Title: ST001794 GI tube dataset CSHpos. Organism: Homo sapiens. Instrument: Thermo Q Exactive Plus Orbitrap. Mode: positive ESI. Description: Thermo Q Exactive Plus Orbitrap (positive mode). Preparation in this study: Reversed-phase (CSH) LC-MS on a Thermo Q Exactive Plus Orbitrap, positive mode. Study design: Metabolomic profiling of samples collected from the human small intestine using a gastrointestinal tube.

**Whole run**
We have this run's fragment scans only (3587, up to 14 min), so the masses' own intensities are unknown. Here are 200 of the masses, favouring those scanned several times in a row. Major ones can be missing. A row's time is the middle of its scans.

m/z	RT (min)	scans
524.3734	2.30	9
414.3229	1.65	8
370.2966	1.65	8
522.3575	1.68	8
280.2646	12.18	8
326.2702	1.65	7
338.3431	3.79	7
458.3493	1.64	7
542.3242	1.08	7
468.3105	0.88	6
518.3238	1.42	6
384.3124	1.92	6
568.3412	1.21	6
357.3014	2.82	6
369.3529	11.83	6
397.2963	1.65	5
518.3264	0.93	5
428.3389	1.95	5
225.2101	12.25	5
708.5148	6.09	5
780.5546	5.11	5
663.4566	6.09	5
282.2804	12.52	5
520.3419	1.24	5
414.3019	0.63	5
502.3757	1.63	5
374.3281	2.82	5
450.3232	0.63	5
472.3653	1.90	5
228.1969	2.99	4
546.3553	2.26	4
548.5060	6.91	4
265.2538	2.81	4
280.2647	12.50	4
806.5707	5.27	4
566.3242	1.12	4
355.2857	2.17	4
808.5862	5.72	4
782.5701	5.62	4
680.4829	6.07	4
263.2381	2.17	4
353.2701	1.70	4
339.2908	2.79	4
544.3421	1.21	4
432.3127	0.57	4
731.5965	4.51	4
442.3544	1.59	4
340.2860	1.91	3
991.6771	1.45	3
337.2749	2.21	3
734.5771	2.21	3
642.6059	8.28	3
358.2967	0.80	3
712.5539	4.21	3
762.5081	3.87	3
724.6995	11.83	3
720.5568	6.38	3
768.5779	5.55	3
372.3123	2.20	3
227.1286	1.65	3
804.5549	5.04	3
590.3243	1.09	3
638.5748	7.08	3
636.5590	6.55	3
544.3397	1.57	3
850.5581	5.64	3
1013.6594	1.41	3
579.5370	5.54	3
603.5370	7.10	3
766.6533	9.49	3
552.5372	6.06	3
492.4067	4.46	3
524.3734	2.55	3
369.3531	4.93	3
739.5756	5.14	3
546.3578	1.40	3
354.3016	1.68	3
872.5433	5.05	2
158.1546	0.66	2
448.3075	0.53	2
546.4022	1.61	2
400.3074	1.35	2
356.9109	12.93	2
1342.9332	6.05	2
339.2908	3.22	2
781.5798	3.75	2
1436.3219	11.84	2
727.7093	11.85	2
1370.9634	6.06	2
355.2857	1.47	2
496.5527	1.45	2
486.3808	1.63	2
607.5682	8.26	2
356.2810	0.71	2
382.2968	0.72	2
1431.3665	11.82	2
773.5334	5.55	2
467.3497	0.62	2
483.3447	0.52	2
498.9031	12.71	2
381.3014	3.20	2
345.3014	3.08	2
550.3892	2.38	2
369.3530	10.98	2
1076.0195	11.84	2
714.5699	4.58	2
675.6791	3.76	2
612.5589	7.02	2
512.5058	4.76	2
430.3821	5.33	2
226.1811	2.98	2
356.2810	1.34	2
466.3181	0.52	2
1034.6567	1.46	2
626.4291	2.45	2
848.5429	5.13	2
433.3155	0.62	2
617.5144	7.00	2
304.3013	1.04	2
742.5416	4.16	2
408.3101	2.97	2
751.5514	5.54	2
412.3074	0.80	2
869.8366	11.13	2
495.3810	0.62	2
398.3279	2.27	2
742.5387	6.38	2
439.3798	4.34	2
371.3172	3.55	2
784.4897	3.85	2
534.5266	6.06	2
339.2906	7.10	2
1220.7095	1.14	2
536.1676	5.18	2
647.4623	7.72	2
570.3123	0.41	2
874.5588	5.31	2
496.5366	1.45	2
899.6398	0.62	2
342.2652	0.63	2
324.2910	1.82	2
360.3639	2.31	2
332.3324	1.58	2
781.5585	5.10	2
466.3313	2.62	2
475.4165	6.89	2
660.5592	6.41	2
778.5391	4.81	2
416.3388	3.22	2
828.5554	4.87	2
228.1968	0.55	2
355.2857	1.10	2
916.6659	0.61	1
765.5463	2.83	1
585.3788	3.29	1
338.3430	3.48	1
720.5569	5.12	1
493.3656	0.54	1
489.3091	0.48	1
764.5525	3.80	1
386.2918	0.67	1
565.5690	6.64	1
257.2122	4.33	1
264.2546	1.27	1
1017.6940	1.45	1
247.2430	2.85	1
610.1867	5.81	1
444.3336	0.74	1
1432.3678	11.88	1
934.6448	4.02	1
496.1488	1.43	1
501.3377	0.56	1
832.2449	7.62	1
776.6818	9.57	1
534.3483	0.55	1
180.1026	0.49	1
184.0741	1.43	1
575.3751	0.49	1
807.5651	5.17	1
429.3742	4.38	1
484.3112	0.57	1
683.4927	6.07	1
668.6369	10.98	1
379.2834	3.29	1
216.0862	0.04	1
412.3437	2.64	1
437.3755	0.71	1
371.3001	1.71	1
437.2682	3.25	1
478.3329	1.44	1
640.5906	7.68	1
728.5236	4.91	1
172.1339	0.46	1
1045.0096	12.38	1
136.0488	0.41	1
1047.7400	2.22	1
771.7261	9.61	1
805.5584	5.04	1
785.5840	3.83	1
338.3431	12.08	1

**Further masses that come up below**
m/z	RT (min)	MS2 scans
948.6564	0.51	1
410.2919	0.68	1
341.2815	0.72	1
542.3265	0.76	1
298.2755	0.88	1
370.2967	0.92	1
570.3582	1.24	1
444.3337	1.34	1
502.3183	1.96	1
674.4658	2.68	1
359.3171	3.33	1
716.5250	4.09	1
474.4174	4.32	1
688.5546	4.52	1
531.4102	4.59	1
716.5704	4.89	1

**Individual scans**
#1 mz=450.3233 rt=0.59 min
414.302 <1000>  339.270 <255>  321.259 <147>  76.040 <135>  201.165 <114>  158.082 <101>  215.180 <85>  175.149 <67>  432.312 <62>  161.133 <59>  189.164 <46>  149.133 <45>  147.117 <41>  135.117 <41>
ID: Glycoursodeoxycholic acid, C26H43NO5, [M+H]+, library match (level 2). SMILES CC(CCC(=O)NCC(=O)O)C1CCC2C3C(O)CC4CC(O)CCC4(C)C3CCC12C Alternative with the same formula: glycodeoxycholic acid (CC(CCC(=O)NCC(=O)O)C1CCC2C3CCC4CC(O)CCC4(C)C3CC(O)C12C). Belongs to Lipids and lipid-like molecules / Steroids and steroid derivatives.
Peaks: 76.040 C2H6NO2+; 135.117 C10H15+; 147.117 C11H15+; 149.133 C11H17+; 158.082 C7H12NO3+; 161.133 C12H17+; 175.149 C13H19+; 189.164 C14H21+; 201.165 C15H21+; 215.180 C16H23+; 321.259 C24H33+; 339.270 C24H35O+; 414.302 C26H40NO3+ (2 H2O lost); 432.312 C26H42NO4+ (H2O lost)

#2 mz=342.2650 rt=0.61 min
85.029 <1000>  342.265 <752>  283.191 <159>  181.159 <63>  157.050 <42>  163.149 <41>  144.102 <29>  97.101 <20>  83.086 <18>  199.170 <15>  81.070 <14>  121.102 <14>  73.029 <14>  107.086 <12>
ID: Fragments are those of a acylcarnitine. Mass fits CAR 12:1, C19H35NO4, as [M+H]+.
Peaks: 85.029 C4H5O2+; 157.050 C7H9O4+; 163.149 C12H19+; 181.159 C12H21O+; 283.191 C16H27O4+ (C3H9N lost); 342.265 precursor

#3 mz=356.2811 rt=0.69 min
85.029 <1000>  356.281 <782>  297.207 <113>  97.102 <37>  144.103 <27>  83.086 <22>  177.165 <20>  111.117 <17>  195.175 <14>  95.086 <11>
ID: Level 3: CAR 13:1 | C20H37NO4 | [M+H]+.
Peaks: 85.029 C4H5O2+; 297.207 C17H29O4+ (C3H9N lost); 356.281 precursor

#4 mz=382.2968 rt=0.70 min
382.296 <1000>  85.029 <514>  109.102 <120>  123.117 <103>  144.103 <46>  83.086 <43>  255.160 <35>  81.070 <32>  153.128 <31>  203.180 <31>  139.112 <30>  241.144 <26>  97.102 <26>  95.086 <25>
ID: [M+H]+ of CAR 15:2, C22H39NO4 (rule-based lipid annotation).
Peaks: 81.070 C6H9+; 83.086 C6H11+; 85.029 C4H5O2+; 95.086 C7H11+; 97.102 C7H13+; 109.102 C8H13+; 123.117 C9H15+; 139.112 C9H15O+; 144.103 C7H14NO2+; 153.128 C10H17O+; 203.180 C15H23+; 241.144 C13H21O4+; 255.160 C14H23O4+; 382.296 precursor

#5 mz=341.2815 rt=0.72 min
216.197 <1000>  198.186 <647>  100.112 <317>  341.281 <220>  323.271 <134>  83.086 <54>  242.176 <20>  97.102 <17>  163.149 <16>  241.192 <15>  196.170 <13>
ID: Putatively CUDA (internal standard) (C19H36N2O3, [M+H]+): O=C(O)CCCCCCCCCCCN=C(O)NC1CCCCC1 Chain, branch and double-bond positions are not determined. (Lipids and lipid-like molecules / Fatty Acyls).
Peaks: 83.086 C6H11+; 97.102 C7H13+; 100.112 C6H14N+; 163.149 C12H19+; 196.170 C12H22NO+; 198.186 C12H24NO+; 216.197 C12H26NO2+; 241.192 C13H25N2O2+; 242.176 C13H24NO3+ (C6H13N lost); 323.271 C19H35N2O2+ (H2O lost); 341.281 precursor

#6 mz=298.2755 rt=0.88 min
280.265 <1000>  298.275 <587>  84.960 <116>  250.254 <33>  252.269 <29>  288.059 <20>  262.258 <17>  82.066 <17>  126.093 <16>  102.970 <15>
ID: Tentatively the lipid SPB 18:2;O2 (C18H35NO2, [M+H]+). Confidence 0.61.
Peaks: 280.265 C18H34NO+ (H2O lost); 298.275 precursor

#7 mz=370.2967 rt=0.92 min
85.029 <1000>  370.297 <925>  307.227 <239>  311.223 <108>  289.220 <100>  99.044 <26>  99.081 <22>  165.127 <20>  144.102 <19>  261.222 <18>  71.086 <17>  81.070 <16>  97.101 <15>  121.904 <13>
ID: acylcarnitine; CAR 14:1; C21H39NO4; [M+H]+.
Peaks: 85.029 C4H5O2+; 307.227 C19H31O3+; 311.223 C18H31O4+ (C3H9N lost); 370.297 precursor

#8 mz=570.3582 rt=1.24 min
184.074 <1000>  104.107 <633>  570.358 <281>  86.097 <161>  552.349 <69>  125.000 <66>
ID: Level 3: LPC 22:5 | C30H52NO7P | [M+H]+.
Peaks: 86.097 C5H12N+; 104.107 C5H14NO+; 125.000 C2H6O4P+; 184.074 C5H15NO4P+; 570.358 precursor

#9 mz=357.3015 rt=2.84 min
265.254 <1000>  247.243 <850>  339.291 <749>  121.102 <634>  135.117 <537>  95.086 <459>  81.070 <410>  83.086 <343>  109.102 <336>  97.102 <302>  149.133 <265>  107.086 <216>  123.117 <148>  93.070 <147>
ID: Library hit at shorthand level: MG 18:1 | C21H40O4 | [M+H]+. Compound class: monoacylglycerol.
Peaks: 81.070 C6H9+; 83.086 C6H11+; 93.070 C7H9+; 95.086 C7H11+; 97.102 C7H13+; 107.086 C8H11+; 109.102 C8H13+; 121.102 C9H13+; 123.117 C9H15+; 135.117 C10H15+; 149.133 C11H17+; 247.243 C18H31+; 265.254 C18H33O+ (C3H8O3 lost); 339.291 C21H39O3+ (H2O lost)

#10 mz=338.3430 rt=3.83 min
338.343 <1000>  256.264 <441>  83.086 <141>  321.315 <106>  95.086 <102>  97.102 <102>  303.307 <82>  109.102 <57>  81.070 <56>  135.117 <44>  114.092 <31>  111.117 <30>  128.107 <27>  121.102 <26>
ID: Level 3: C22H43NO | [M+H]+ | FA 22:1 amide or isomer. Compound class: fatty acid amide.
Peaks: 81.070 C6H9+; 83.086 C6H11+; 95.086 C7H11+; 97.102 C7H13+; 109.102 C8H13+; 111.117 C8H15+; 114.092 C6H12NO+; 121.102 C9H13+; 135.117 C10H15+; 256.264 C16H34NO+ (C6H10 lost); 303.307 C22H39+ (H2O + NH3 lost); 338.343 precursor

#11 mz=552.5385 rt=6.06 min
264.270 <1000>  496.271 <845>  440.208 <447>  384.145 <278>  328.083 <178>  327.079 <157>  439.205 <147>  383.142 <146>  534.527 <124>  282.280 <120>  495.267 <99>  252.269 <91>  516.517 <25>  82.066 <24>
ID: ceramide; Cer 18:1;O2/17:0; C35H69NO3; [M+H]+.
Peaks: 252.269 C17H34N+; 264.270 C18H34N+; 282.280 C18H36NO+; 534.527 C35H68NO2+ (H2O lost)

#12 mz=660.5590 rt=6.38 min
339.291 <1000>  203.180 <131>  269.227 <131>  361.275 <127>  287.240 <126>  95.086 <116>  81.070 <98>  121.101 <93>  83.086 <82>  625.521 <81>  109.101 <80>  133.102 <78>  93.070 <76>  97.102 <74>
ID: diacylglycerol; DG 18:1_20:4; C41H70O5; [M+NH4]+.
Peaks: 81.070 C6H9+; 83.086 C6H11+; 93.070 C7H9+; 95.086 C7H11+; 97.102 C7H13+; 109.101 C8H13+; 121.101 C9H13+; 133.102 C10H13+; 203.180 C15H23+; 269.227 C20H29+; 339.291 C21H39O3+; 361.275 C23H37O3+; 625.521 C41H69O4+ (H2O + NH3 lost)

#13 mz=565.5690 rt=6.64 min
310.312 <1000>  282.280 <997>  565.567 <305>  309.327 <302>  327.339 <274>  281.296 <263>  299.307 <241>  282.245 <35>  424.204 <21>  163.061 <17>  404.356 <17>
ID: Likely N-[2-(hexadecanoylamino)ethyl]octadecanamide, CCCCCCCCCCCCCCCCCC(=O)NCCNC(=O)CCCCCCCCCCCCCCC or a close isomer (C36H72N2O2, [M+H]+). Confidence 0.73. Class: Fatty Acyls.
Peaks: 281.296 C18H37N2+; 282.280 C18H36NO+; 299.307 C18H39N2O+; 309.327 C20H41N2+; 310.312 C20H40NO+; 327.339 C20H43N2O+; 565.567 precursor

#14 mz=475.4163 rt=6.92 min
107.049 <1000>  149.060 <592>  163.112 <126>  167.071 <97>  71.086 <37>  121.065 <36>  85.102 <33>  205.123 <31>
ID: Likely octadecyl 3-(3-tert-butyl-4-hydroxyphenyl)propanoate, CCCCCCCCCCCCCCCCCCOC(=O)CCc1ccc(O)c(C(C)(C)C)c1 or a close isomer (C31H54O3, [M+H]+). Confidence 0.71. Class: Fatty Acyls.
Peaks: 107.049 C7H7O+; 149.060 C9H9O2+; 163.112 C11H15O+; 167.071 C9H11O3+

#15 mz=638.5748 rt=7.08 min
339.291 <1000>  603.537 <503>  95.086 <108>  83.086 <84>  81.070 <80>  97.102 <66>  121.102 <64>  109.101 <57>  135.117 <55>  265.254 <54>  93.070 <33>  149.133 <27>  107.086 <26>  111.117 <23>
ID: Fragments are those of a diacylglycerol. Mass fits DG 18:1_18:1, C39H72O5, as [M+NH4]+.
Peaks: 81.070 C6H9+; 83.086 C6H11+; 95.086 C7H11+; 97.102 C7H13+; 109.101 C8H13+; 121.102 C9H13+; 135.117 C10H15+; 265.254 C18H33O+; 339.291 C21H39O3+; 603.537 C39H71O4+ (H2O + NH3 lost)

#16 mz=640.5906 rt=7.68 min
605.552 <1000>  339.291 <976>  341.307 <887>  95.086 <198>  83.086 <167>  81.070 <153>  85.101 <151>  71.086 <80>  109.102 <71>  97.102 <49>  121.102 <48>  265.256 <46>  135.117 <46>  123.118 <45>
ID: [M+NH4]+ of DG 18:0_18:1, C39H74O5 (rule-based lipid annotation).
Peaks: 71.086 C5H11+; 81.070 C6H9+; 83.086 C6H11+; 85.101 C6H13+; 95.086 C7H11+; 97.102 C7H13+; 109.102 C8H13+; 121.102 C9H13+; 123.118 C9H15+; 135.117 C10H15+; 339.291 C21H39O3+; 341.307 C21H41O3+; 605.552 C39H73O4+ (H2O + NH3 lost)

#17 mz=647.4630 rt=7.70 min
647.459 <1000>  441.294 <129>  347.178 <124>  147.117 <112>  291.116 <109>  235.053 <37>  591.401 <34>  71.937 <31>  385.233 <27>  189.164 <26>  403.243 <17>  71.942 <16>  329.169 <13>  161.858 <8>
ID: [M+H]+ of C42H63O3P; best candidate, uncertain: Irgafos 168, CC(C)(C)c1ccc(OP(Oc2ccc(C(C)(C)C)cc2C(C)(C)C)Oc2ccc(C(C)(C)C)cc2C(C)(C)C)c(C(C)(C)C)c1. Confidence 0.62. Class: Benzene and substituted derivatives.
Chance of each structure for C42H63O3P [M+H]+: Irgafos 168, CC(C)(C)c1ccc(OP(Oc2ccc(C(C)(C)C)cc2C(C)(C)C)Oc2ccc(C(C)(C)C)cc2C(C)(C)C)c(C(C)(C)C)c1: 62%; tris(3,5-ditert-butylphenyl) phosphite, CC(C)(C)c1cc(OP(Oc2cc(C(C)(C)C)cc(C(C)(C)C)c2)Oc2cc(C(C)(C)C)cc(C(C)(C)C)c2)cc(C(C)(C)C)c1: 4%; not listed: 34%
Peaks: 147.117 C11H15+; 189.164 C14H21+; 235.053 C12H12O3P+; 291.116 C16H20O3P+; 347.178 C20H28O3P+; 647.459 precursor

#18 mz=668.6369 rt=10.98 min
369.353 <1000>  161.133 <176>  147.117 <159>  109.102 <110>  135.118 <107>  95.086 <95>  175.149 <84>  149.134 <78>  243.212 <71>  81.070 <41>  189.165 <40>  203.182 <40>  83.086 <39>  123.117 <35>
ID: cholesteryl ester; CE 18:1; C45H78O2; [M+NH4]+.
Peaks: 81.070 C6H9+; 95.086 C7H11+; 109.102 C8H13+; 135.118 C10H15+; 147.117 C11H15+; 149.134 C11H17+; 161.133 C12H17+; 175.149 C13H19+; 189.165 C14H21+; 243.212 C18H27+; 369.353 C27H45+

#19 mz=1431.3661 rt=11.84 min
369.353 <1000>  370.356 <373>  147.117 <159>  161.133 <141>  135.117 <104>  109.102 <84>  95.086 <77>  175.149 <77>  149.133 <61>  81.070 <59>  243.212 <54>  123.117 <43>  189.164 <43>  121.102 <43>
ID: Tentatively the lipid CE 22:1 (C49H86O2, [2M+NH4]+). Another ion of the same compound would help confirm this. Confidence 0.67.
Peaks: 81.070 C6H9+; 95.086 C7H11+; 109.102 C8H13+; 121.102 C9H13+; 123.117 C9H15+; 135.117 C10H15+; 147.117 C11H15+; 149.133 C11H17+; 161.133 C12H17+; 175.149 C13H19+; 189.164 C14H21+; 243.212 C18H27+; 369.353 C27H45+

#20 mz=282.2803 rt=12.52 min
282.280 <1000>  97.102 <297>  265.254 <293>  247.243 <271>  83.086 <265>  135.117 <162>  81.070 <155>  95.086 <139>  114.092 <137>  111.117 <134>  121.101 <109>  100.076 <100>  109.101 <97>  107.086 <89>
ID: FA 18:1 amide, C18H35NO, [M+H]+ (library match). Compound class: fatty acid amide.
Peaks: 81.070 C6H9+; 83.086 C6H11+; 95.086 C7H11+; 97.102 C7H13+; 100.076 C5H10NO+; 107.086 C8H11+; 109.101 C8H13+; 111.117 C8H15+; 114.092 C6H12NO+; 121.101 C9H13+; 135.117 C10H15+; 247.243 C18H31+ (H2O + NH3 lost); 265.254 C18H33O+ (NH3 lost); 282.280 precursor

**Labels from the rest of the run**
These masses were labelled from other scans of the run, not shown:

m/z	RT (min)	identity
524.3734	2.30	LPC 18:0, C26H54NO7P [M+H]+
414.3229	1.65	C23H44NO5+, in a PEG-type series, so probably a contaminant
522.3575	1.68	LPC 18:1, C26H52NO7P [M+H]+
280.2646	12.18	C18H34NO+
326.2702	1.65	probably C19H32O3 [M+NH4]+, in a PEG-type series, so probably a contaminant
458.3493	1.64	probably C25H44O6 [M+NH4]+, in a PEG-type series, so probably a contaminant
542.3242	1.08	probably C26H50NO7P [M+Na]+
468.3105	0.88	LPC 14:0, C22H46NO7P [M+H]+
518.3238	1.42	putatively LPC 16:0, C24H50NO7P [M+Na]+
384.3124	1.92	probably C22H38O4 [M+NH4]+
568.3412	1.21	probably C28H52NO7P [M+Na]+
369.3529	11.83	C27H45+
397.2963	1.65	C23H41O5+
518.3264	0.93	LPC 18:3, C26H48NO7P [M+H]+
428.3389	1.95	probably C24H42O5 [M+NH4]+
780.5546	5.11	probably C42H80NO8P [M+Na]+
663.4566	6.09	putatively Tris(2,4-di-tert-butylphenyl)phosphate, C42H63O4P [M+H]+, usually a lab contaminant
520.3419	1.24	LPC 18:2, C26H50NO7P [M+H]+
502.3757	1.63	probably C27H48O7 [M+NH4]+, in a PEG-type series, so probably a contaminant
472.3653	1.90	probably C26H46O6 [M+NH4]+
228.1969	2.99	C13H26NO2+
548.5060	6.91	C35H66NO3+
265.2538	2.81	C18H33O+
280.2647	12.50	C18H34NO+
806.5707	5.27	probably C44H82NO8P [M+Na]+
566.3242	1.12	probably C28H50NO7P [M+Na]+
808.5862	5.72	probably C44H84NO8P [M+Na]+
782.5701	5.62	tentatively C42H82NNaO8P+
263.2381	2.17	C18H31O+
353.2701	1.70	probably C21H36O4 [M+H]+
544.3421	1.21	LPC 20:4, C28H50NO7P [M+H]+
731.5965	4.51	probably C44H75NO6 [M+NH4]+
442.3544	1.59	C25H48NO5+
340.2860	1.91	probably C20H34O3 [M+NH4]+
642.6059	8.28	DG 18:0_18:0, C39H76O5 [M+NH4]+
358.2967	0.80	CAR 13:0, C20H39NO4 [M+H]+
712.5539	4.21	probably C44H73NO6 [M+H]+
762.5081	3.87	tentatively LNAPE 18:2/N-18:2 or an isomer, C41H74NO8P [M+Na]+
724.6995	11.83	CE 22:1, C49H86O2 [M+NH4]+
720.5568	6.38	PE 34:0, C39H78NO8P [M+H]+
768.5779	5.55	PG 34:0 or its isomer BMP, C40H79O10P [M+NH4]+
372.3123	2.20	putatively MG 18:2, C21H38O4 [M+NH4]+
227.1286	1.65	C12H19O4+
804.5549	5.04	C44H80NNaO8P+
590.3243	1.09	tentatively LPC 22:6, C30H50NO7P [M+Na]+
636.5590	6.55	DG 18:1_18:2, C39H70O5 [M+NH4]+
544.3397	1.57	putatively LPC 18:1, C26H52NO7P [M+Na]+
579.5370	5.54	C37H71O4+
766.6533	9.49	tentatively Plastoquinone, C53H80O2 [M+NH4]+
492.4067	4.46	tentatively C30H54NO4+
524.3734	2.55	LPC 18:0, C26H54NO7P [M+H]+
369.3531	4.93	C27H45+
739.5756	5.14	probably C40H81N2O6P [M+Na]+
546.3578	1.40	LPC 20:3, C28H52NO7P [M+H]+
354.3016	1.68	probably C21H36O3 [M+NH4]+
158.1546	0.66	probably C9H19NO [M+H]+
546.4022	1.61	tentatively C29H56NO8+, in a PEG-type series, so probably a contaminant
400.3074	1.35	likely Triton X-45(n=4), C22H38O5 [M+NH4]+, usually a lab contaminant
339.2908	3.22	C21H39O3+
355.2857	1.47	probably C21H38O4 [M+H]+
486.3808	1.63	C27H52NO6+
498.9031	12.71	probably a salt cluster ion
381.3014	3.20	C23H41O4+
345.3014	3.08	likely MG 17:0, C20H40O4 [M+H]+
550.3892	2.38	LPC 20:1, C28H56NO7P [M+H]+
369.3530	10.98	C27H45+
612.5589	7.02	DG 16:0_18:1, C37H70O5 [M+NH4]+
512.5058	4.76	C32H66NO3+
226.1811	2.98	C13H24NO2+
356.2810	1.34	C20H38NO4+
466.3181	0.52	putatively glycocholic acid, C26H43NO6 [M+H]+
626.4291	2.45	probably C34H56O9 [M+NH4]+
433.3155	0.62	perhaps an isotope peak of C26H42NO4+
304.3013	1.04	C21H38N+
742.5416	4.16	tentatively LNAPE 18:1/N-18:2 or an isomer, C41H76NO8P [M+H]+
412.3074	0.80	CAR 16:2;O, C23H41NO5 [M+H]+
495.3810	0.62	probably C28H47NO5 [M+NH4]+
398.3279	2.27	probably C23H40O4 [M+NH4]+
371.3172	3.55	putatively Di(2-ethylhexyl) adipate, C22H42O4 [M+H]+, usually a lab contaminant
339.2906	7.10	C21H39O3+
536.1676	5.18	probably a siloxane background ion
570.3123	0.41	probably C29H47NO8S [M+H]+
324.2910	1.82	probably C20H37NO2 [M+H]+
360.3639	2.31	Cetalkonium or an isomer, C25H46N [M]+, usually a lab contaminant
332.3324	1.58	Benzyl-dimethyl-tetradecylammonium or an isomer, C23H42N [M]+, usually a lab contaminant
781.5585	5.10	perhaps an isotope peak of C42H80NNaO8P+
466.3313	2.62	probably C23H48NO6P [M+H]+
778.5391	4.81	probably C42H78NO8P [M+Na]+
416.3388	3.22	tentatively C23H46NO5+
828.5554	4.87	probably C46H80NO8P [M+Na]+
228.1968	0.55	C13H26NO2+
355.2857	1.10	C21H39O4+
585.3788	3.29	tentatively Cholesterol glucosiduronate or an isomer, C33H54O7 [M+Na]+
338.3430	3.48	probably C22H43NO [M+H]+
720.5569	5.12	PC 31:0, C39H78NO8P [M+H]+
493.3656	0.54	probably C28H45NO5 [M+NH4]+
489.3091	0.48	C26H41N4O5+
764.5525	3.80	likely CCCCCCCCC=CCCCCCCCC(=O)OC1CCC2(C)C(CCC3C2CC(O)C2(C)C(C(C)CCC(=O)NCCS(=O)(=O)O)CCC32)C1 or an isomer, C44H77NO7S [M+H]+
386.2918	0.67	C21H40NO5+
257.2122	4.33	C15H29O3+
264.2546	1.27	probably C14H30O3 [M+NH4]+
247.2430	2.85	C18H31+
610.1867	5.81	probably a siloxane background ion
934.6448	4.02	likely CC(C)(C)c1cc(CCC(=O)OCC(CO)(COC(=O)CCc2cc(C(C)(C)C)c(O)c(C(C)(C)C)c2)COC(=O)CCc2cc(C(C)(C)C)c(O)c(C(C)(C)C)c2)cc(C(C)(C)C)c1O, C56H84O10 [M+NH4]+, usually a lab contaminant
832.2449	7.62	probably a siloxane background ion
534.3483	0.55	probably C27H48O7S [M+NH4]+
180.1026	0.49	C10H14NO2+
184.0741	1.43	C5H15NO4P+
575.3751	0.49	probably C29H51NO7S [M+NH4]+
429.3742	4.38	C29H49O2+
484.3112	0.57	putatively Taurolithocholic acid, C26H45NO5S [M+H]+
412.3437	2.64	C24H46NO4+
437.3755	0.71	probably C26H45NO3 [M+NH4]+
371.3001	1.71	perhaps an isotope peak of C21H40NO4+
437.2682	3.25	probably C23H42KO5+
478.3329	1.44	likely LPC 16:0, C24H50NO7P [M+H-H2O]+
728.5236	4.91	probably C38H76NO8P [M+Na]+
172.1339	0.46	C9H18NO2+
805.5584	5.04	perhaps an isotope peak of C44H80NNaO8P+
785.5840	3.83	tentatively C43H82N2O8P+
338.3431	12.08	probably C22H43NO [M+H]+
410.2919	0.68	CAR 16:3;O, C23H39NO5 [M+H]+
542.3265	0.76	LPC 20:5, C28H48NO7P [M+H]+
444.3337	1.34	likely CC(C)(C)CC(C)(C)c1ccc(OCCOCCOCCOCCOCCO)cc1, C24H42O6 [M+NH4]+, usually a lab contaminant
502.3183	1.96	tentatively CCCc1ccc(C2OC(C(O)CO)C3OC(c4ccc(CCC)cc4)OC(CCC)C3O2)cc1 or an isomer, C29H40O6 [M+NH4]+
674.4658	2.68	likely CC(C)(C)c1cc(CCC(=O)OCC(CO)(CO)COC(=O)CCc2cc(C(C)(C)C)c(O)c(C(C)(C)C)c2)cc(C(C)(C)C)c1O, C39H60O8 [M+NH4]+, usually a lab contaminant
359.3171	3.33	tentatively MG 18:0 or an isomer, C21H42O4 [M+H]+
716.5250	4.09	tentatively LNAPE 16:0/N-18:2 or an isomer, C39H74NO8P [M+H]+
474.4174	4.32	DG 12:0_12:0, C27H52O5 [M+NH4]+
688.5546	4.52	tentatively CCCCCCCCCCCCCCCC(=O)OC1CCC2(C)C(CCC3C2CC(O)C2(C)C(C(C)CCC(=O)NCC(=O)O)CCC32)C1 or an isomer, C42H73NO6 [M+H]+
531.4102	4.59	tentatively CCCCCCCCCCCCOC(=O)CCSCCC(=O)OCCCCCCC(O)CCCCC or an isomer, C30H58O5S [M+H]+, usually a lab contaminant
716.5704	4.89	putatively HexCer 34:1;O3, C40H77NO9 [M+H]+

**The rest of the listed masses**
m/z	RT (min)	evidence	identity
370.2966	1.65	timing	probably [M+NH4]+ of the molecule that gives 353.2701 (C21H36O4)
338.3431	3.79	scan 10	tentatively FA 22:1 amide or an isomer, C22H43NO [M+H]+, usually a lab contaminant
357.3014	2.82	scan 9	putatively MG 18:1, C21H40O4 [M+H]+
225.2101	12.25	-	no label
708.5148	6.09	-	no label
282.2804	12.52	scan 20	putatively FA 18:1 amide, C18H35NO [M+H]+, usually a lab contaminant
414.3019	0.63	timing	probably [M+H-2H2O]+ of the molecule that gives 450.3232 (putatively Glycoursodeoxycholic acid or an isomer)
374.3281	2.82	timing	probably [M+NH4]+ of the molecule that gives 357.3014 (putatively MG 18:1)
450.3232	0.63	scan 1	putatively Glycoursodeoxycholic acid or an isomer, C26H43NO5 [M+H]+
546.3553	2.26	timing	probably [M+Na]+ of the molecule that gives 524.3734 (LPC 18:0)
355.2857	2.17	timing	probably [M+H]+ of the molecule that gives 372.3123 (putatively MG 18:2)
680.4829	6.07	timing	probably [M+NH4]+ of the molecule that gives 663.4566 (putatively Tris(2,4-di-tert-butylphenyl)phosphate), usually a lab contaminant
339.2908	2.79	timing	probably [M+H-H2O]+ of the molecule that gives 357.3014 (putatively MG 18:1)
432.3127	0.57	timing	probably [M+H-H2O]+ of the molecule that gives 450.3232 (putatively Glycoursodeoxycholic acid or an isomer)
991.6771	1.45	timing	probably [2M+H]+ of the molecule that gives 518.3238 (putatively LPC 16:0)
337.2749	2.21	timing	probably [M+H-H2O]+ of the molecule that gives 372.3123 (putatively MG 18:2)
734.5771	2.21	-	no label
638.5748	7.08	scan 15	DG 18:1_18:1, C39H72O5 [M+NH4]+
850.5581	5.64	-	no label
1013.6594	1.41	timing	probably [2M+Na]+ of the molecule that gives 518.3238 (putatively LPC 16:0)
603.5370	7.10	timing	probably [M+H-H2O]+ of the molecule that gives 638.5748 (DG 18:1_18:1)
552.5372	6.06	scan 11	Cer 18:1;O2/17:0, C35H69NO3 [M+H]+
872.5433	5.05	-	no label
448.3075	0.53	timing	probably [M+H-H2O]+ of the molecule that gives 466.3181 (putatively glycocholic acid)
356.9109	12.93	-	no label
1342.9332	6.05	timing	probably [2M+NH4]+ of the molecule that gives 663.4566 (putatively Tris(2,4-di-tert-butylphenyl)phosphate), usually a lab contaminant
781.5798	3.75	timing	probably [M+NH4]+ of the molecule that gives 764.5525 (C44H77NO7S)
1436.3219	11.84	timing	probably [2M+Na]+ of the molecule that gives 724.6995 (CE 22:1)
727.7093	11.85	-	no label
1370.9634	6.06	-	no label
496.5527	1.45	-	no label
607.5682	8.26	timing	probably [M+H-H2O]+ of the molecule that gives 642.6059 (DG 18:0_18:0)
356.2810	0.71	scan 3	CAR 13:1, C20H37NO4 [M+H]+
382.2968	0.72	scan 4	CAR 15:2, C22H39NO4 [M+H]+
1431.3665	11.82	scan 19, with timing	probably [2M+NH4]+ of the molecule that gives 724.6995 (CE 22:1)
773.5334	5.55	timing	probably [M+Na]+ of the molecule that gives 768.5779 (PG 34:0 or its isomer BMP)
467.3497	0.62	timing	probably [M+NH4]+ of the molecule that gives 450.3232 (putatively Glycoursodeoxycholic acid or an isomer)
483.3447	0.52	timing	probably [M+NH4]+ of the molecule that gives 466.3181 (putatively glycocholic acid)
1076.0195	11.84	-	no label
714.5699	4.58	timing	probably [M+H]+ of the molecule that gives 731.5965 (C44H75NO6)
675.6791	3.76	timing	probably [2M+H]+ of the molecule that gives 338.3431 (tentatively FA 22:1 amide or an isomer), usually a lab contaminant
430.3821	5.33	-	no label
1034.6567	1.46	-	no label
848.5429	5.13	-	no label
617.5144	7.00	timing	probably [M+Na]+ of the molecule that gives 612.5589 (DG 16:0_18:1)
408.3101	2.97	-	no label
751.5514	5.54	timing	probably [M+H]+ of the molecule that gives 768.5779 (PG 34:0 or its isomer BMP)
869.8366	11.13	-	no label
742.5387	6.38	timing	probably [M+Na]+ of the molecule that gives 720.5568 (PE 34:0)
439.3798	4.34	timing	probably [M+H-H2O]+ of the molecule that gives 474.4174 (DG 12:0_12:0)
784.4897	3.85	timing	probably [M+2Na-H]+ of the molecule that gives 762.5081 (tentatively LNAPE 18:2/N-18:2 or an isomer)
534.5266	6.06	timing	probably [M+H-H2O]+ of the molecule that gives 552.5372 (Cer 18:1;O2/17:0)
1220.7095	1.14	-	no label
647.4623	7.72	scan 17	tentatively Irgafos 168, C42H63O3P [M+H]+, usually a lab contaminant
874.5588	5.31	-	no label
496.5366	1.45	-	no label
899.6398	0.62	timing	probably [2M+H]+ of the molecule that gives 450.3232 (putatively Glycoursodeoxycholic acid or an isomer)
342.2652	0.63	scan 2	CAR 12:1, C19H35NO4 [M+H]+
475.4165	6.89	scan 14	likely octadecyl 3-(3-tert-butyl-4-hydroxyphenyl)propanoate or an isomer, C31H54O3 [M+H]+, usually a lab contaminant
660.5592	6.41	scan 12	DG 18:1_20:4, C41H70O5 [M+NH4]+
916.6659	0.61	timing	probably [2M+NH4]+ of the molecule that gives 450.3232 (putatively Glycoursodeoxycholic acid or an isomer)
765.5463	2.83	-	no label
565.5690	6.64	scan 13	likely N-[2-(hexadecanoylamino)ethyl]octadecanamide or an isomer, C36H72N2O2 [M+H]+, usually a lab contaminant
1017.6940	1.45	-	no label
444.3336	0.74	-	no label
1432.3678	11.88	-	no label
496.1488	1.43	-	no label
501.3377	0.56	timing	probably [M+NH4]+ of the molecule that gives 484.3112 (putatively Taurolithocholic acid)
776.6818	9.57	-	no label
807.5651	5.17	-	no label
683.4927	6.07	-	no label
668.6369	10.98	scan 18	CE 18:1, C45H78O2 [M+NH4]+
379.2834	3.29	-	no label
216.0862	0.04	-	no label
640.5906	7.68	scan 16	DG 18:0_18:1, C39H74O5 [M+NH4]+
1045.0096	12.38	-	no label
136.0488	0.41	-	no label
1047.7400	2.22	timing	probably [2M+H]+ of the molecule that gives 524.3734 (LPC 18:0)
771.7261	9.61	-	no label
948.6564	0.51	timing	probably [2M+NH4]+ of the molecule that gives 466.3181 (putatively glycocholic acid)
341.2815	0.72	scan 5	putatively CUDA (internal standard) or an isomer, C19H36N2O3 [M+H]+, often an added standard
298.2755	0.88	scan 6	tentatively SPB 18:2;O2, C18H35NO2 [M+H]+
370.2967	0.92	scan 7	CAR 14:1, C21H39NO4 [M+H]+
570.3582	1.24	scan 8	LPC 22:5, C30H52NO7P [M+H]+

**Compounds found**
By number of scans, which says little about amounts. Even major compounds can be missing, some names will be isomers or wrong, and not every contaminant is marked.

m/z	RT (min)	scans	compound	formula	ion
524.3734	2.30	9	LPC 18:0	C26H54NO7P	[M+H]+
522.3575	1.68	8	LPC 18:1	C26H52NO7P	[M+H]+
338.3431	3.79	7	tentatively FA 22:1 amide or an isomer, usually a lab contaminant	C22H43NO	[M+H]+
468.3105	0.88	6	LPC 14:0	C22H46NO7P	[M+H]+
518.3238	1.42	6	putatively LPC 16:0	C24H50NO7P	[M+Na]+
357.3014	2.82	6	putatively MG 18:1	C21H40O4	[M+H]+
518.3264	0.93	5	LPC 18:3	C26H48NO7P	[M+H]+
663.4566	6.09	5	putatively Tris(2,4-di-tert-butylphenyl)phosphate, usually a lab contaminant	C42H63O4P	[M+H]+
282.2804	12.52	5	putatively FA 18:1 amide, usually a lab contaminant	C18H35NO	[M+H]+
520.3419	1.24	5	LPC 18:2	C26H50NO7P	[M+H]+
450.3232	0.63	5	putatively Glycoursodeoxycholic acid or an isomer	C26H43NO5	[M+H]+
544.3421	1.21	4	LPC 20:4	C28H50NO7P	[M+H]+
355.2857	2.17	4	putatively MG 18:2	C21H38O4	probably [M+H]+
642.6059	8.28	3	DG 18:0_18:0	C39H76O5	[M+NH4]+
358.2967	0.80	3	CAR 13:0	C20H39NO4	[M+H]+
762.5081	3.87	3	tentatively LNAPE 18:2/N-18:2 or an isomer	C41H74NO8P	[M+Na]+
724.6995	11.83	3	CE 22:1	C49H86O2	[M+NH4]+
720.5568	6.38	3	PE 34:0	C39H78NO8P	[M+H]+
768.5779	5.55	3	PG 34:0 or its isomer BMP	C40H79O10P	[M+NH4]+
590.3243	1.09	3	tentatively LPC 22:6	C30H50NO7P	[M+Na]+
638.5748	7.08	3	DG 18:1_18:1	C39H72O5	[M+NH4]+
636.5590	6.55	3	DG 18:1_18:2	C39H70O5	[M+NH4]+
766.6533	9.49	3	tentatively Plastoquinone	C53H80O2	[M+NH4]+
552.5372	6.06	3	Cer 18:1;O2/17:0	C35H69NO3	[M+H]+
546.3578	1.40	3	LPC 20:3	C28H52NO7P	[M+H]+
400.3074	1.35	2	likely Triton X-45(n=4), usually a lab contaminant	C22H38O5	[M+NH4]+
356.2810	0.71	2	CAR 13:1	C20H37NO4	[M+H]+
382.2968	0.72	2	CAR 15:2	C22H39NO4	[M+H]+
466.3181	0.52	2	putatively glycocholic acid	C26H43NO6	[M+H]+
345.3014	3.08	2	likely MG 17:0	C20H40O4	[M+H]+
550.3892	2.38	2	LPC 20:1	C28H56NO7P	[M+H]+
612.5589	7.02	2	DG 16:0_18:1	C37H70O5	[M+NH4]+
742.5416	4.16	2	tentatively LNAPE 18:1/N-18:2 or an isomer	C41H76NO8P	[M+H]+
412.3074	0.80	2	CAR 16:2;O	C23H41NO5	[M+H]+
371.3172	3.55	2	putatively Di(2-ethylhexyl) adipate, usually a lab contaminant	C22H42O4	[M+H]+
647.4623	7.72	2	tentatively Irgafos 168, usually a lab contaminant	C42H63O3P	[M+H]+
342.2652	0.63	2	CAR 12:1	C19H35NO4	[M+H]+
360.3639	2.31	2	Cetalkonium or an isomer, usually a lab contaminant	C25H46N	[M]+
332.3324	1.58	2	Benzyl-dimethyl-tetradecylammonium or an isomer, usually a lab contaminant	C23H42N	[M]+
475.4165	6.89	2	likely octadecyl 3-(3-tert-butyl-4-hydroxyphenyl)propanoate or an isomer, usually a lab contaminant	C31H54O3	[M+H]+
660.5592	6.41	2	DG 18:1_20:4	C41H70O5	[M+NH4]+
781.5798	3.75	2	likely CCCCCCCCC=CCCCCCCCC(=O)OC1CCC2(C)C(CCC3C2CC(O)C2(C)C(C(C)CCC(=O)NCCS(=O)(=O)O)CCC32)C1 or an isomer	C44H77NO7S	probably [M+NH4]+
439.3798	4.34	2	DG 12:0_12:0	C27H52O5	probably [M+H-H2O]+
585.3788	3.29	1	tentatively Cholesterol glucosiduronate or an isomer	C33H54O7	[M+Na]+
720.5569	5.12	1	PC 31:0	C39H78NO8P	[M+H]+
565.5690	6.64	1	likely N-[2-(hexadecanoylamino)ethyl]octadecanamide or an isomer, usually a lab contaminant	C36H72N2O2	[M+H]+
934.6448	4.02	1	likely CC(C)(C)c1cc(CCC(=O)OCC(CO)(COC(=O)CCc2cc(C(C)(C)C)c(O)c(C(C)(C)C)c2)COC(=O)CCc2cc(C(C)(C)C)c(O)c(C(C)(C)C)c2)cc(C(C)(C)C)c1O, usually a lab contaminant	C56H84O10	[M+NH4]+
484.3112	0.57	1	putatively Taurolithocholic acid	C26H45NO5S	[M+H]+
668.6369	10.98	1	CE 18:1	C45H78O2	[M+NH4]+
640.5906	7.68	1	DG 18:0_18:1	C39H74O5	[M+NH4]+
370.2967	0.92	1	CAR 14:1	C21H39NO4	[M+H]+
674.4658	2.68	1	likely CC(C)(C)c1cc(CCC(=O)OCC(CO)(CO)COC(=O)CCc2cc(C(C)(C)C)c(O)c(C(C)(C)C)c2)cc(C(C)(C)C)c1O, usually a lab contaminant	C39H60O8	[M+NH4]+
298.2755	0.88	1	tentatively SPB 18:2;O2	C18H35NO2	[M+H]+
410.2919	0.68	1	CAR 16:3;O	C23H39NO5	[M+H]+
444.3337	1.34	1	likely CC(C)(C)CC(C)(C)c1ccc(OCCOCCOCCOCCOCCO)cc1, usually a lab contaminant	C24H42O6	[M+NH4]+
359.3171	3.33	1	tentatively MG 18:0 or an isomer	C21H42O4	[M+H]+
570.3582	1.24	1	LPC 22:5	C30H52NO7P	[M+H]+
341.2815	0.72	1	putatively CUDA (internal standard) or an isomer, often an added standard	C19H36N2O3	[M+H]+
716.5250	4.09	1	tentatively LNAPE 16:0/N-18:2 or an isomer	C39H74NO8P	[M+H]+
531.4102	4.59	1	tentatively CCCCCCCCCCCCOC(=O)CCSCCC(=O)OCCCCCCC(O)CCCCC or an isomer, usually a lab contaminant	C30H58O5S	[M+H]+
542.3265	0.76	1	LPC 20:5	C28H48NO7P	[M+H]+
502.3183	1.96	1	tentatively CCCc1ccc(C2OC(C(O)CO)C3OC(c4ccc(CCC)cc4)OC(CCC)C3O2)cc1 or an isomer	C29H40O6	[M+NH4]+
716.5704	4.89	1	putatively HexCer 34:1;O3	C40H77NO9	[M+H]+
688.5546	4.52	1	tentatively CCCCCCCCCCCCCCCC(=O)OC1CCC2(C)C(CCC3C2CC(O)C2(C)C(C(C)CCC(=O)NCC(=O)O)CCC32)C1 or an isomer	C42H73NO6	[M+H]+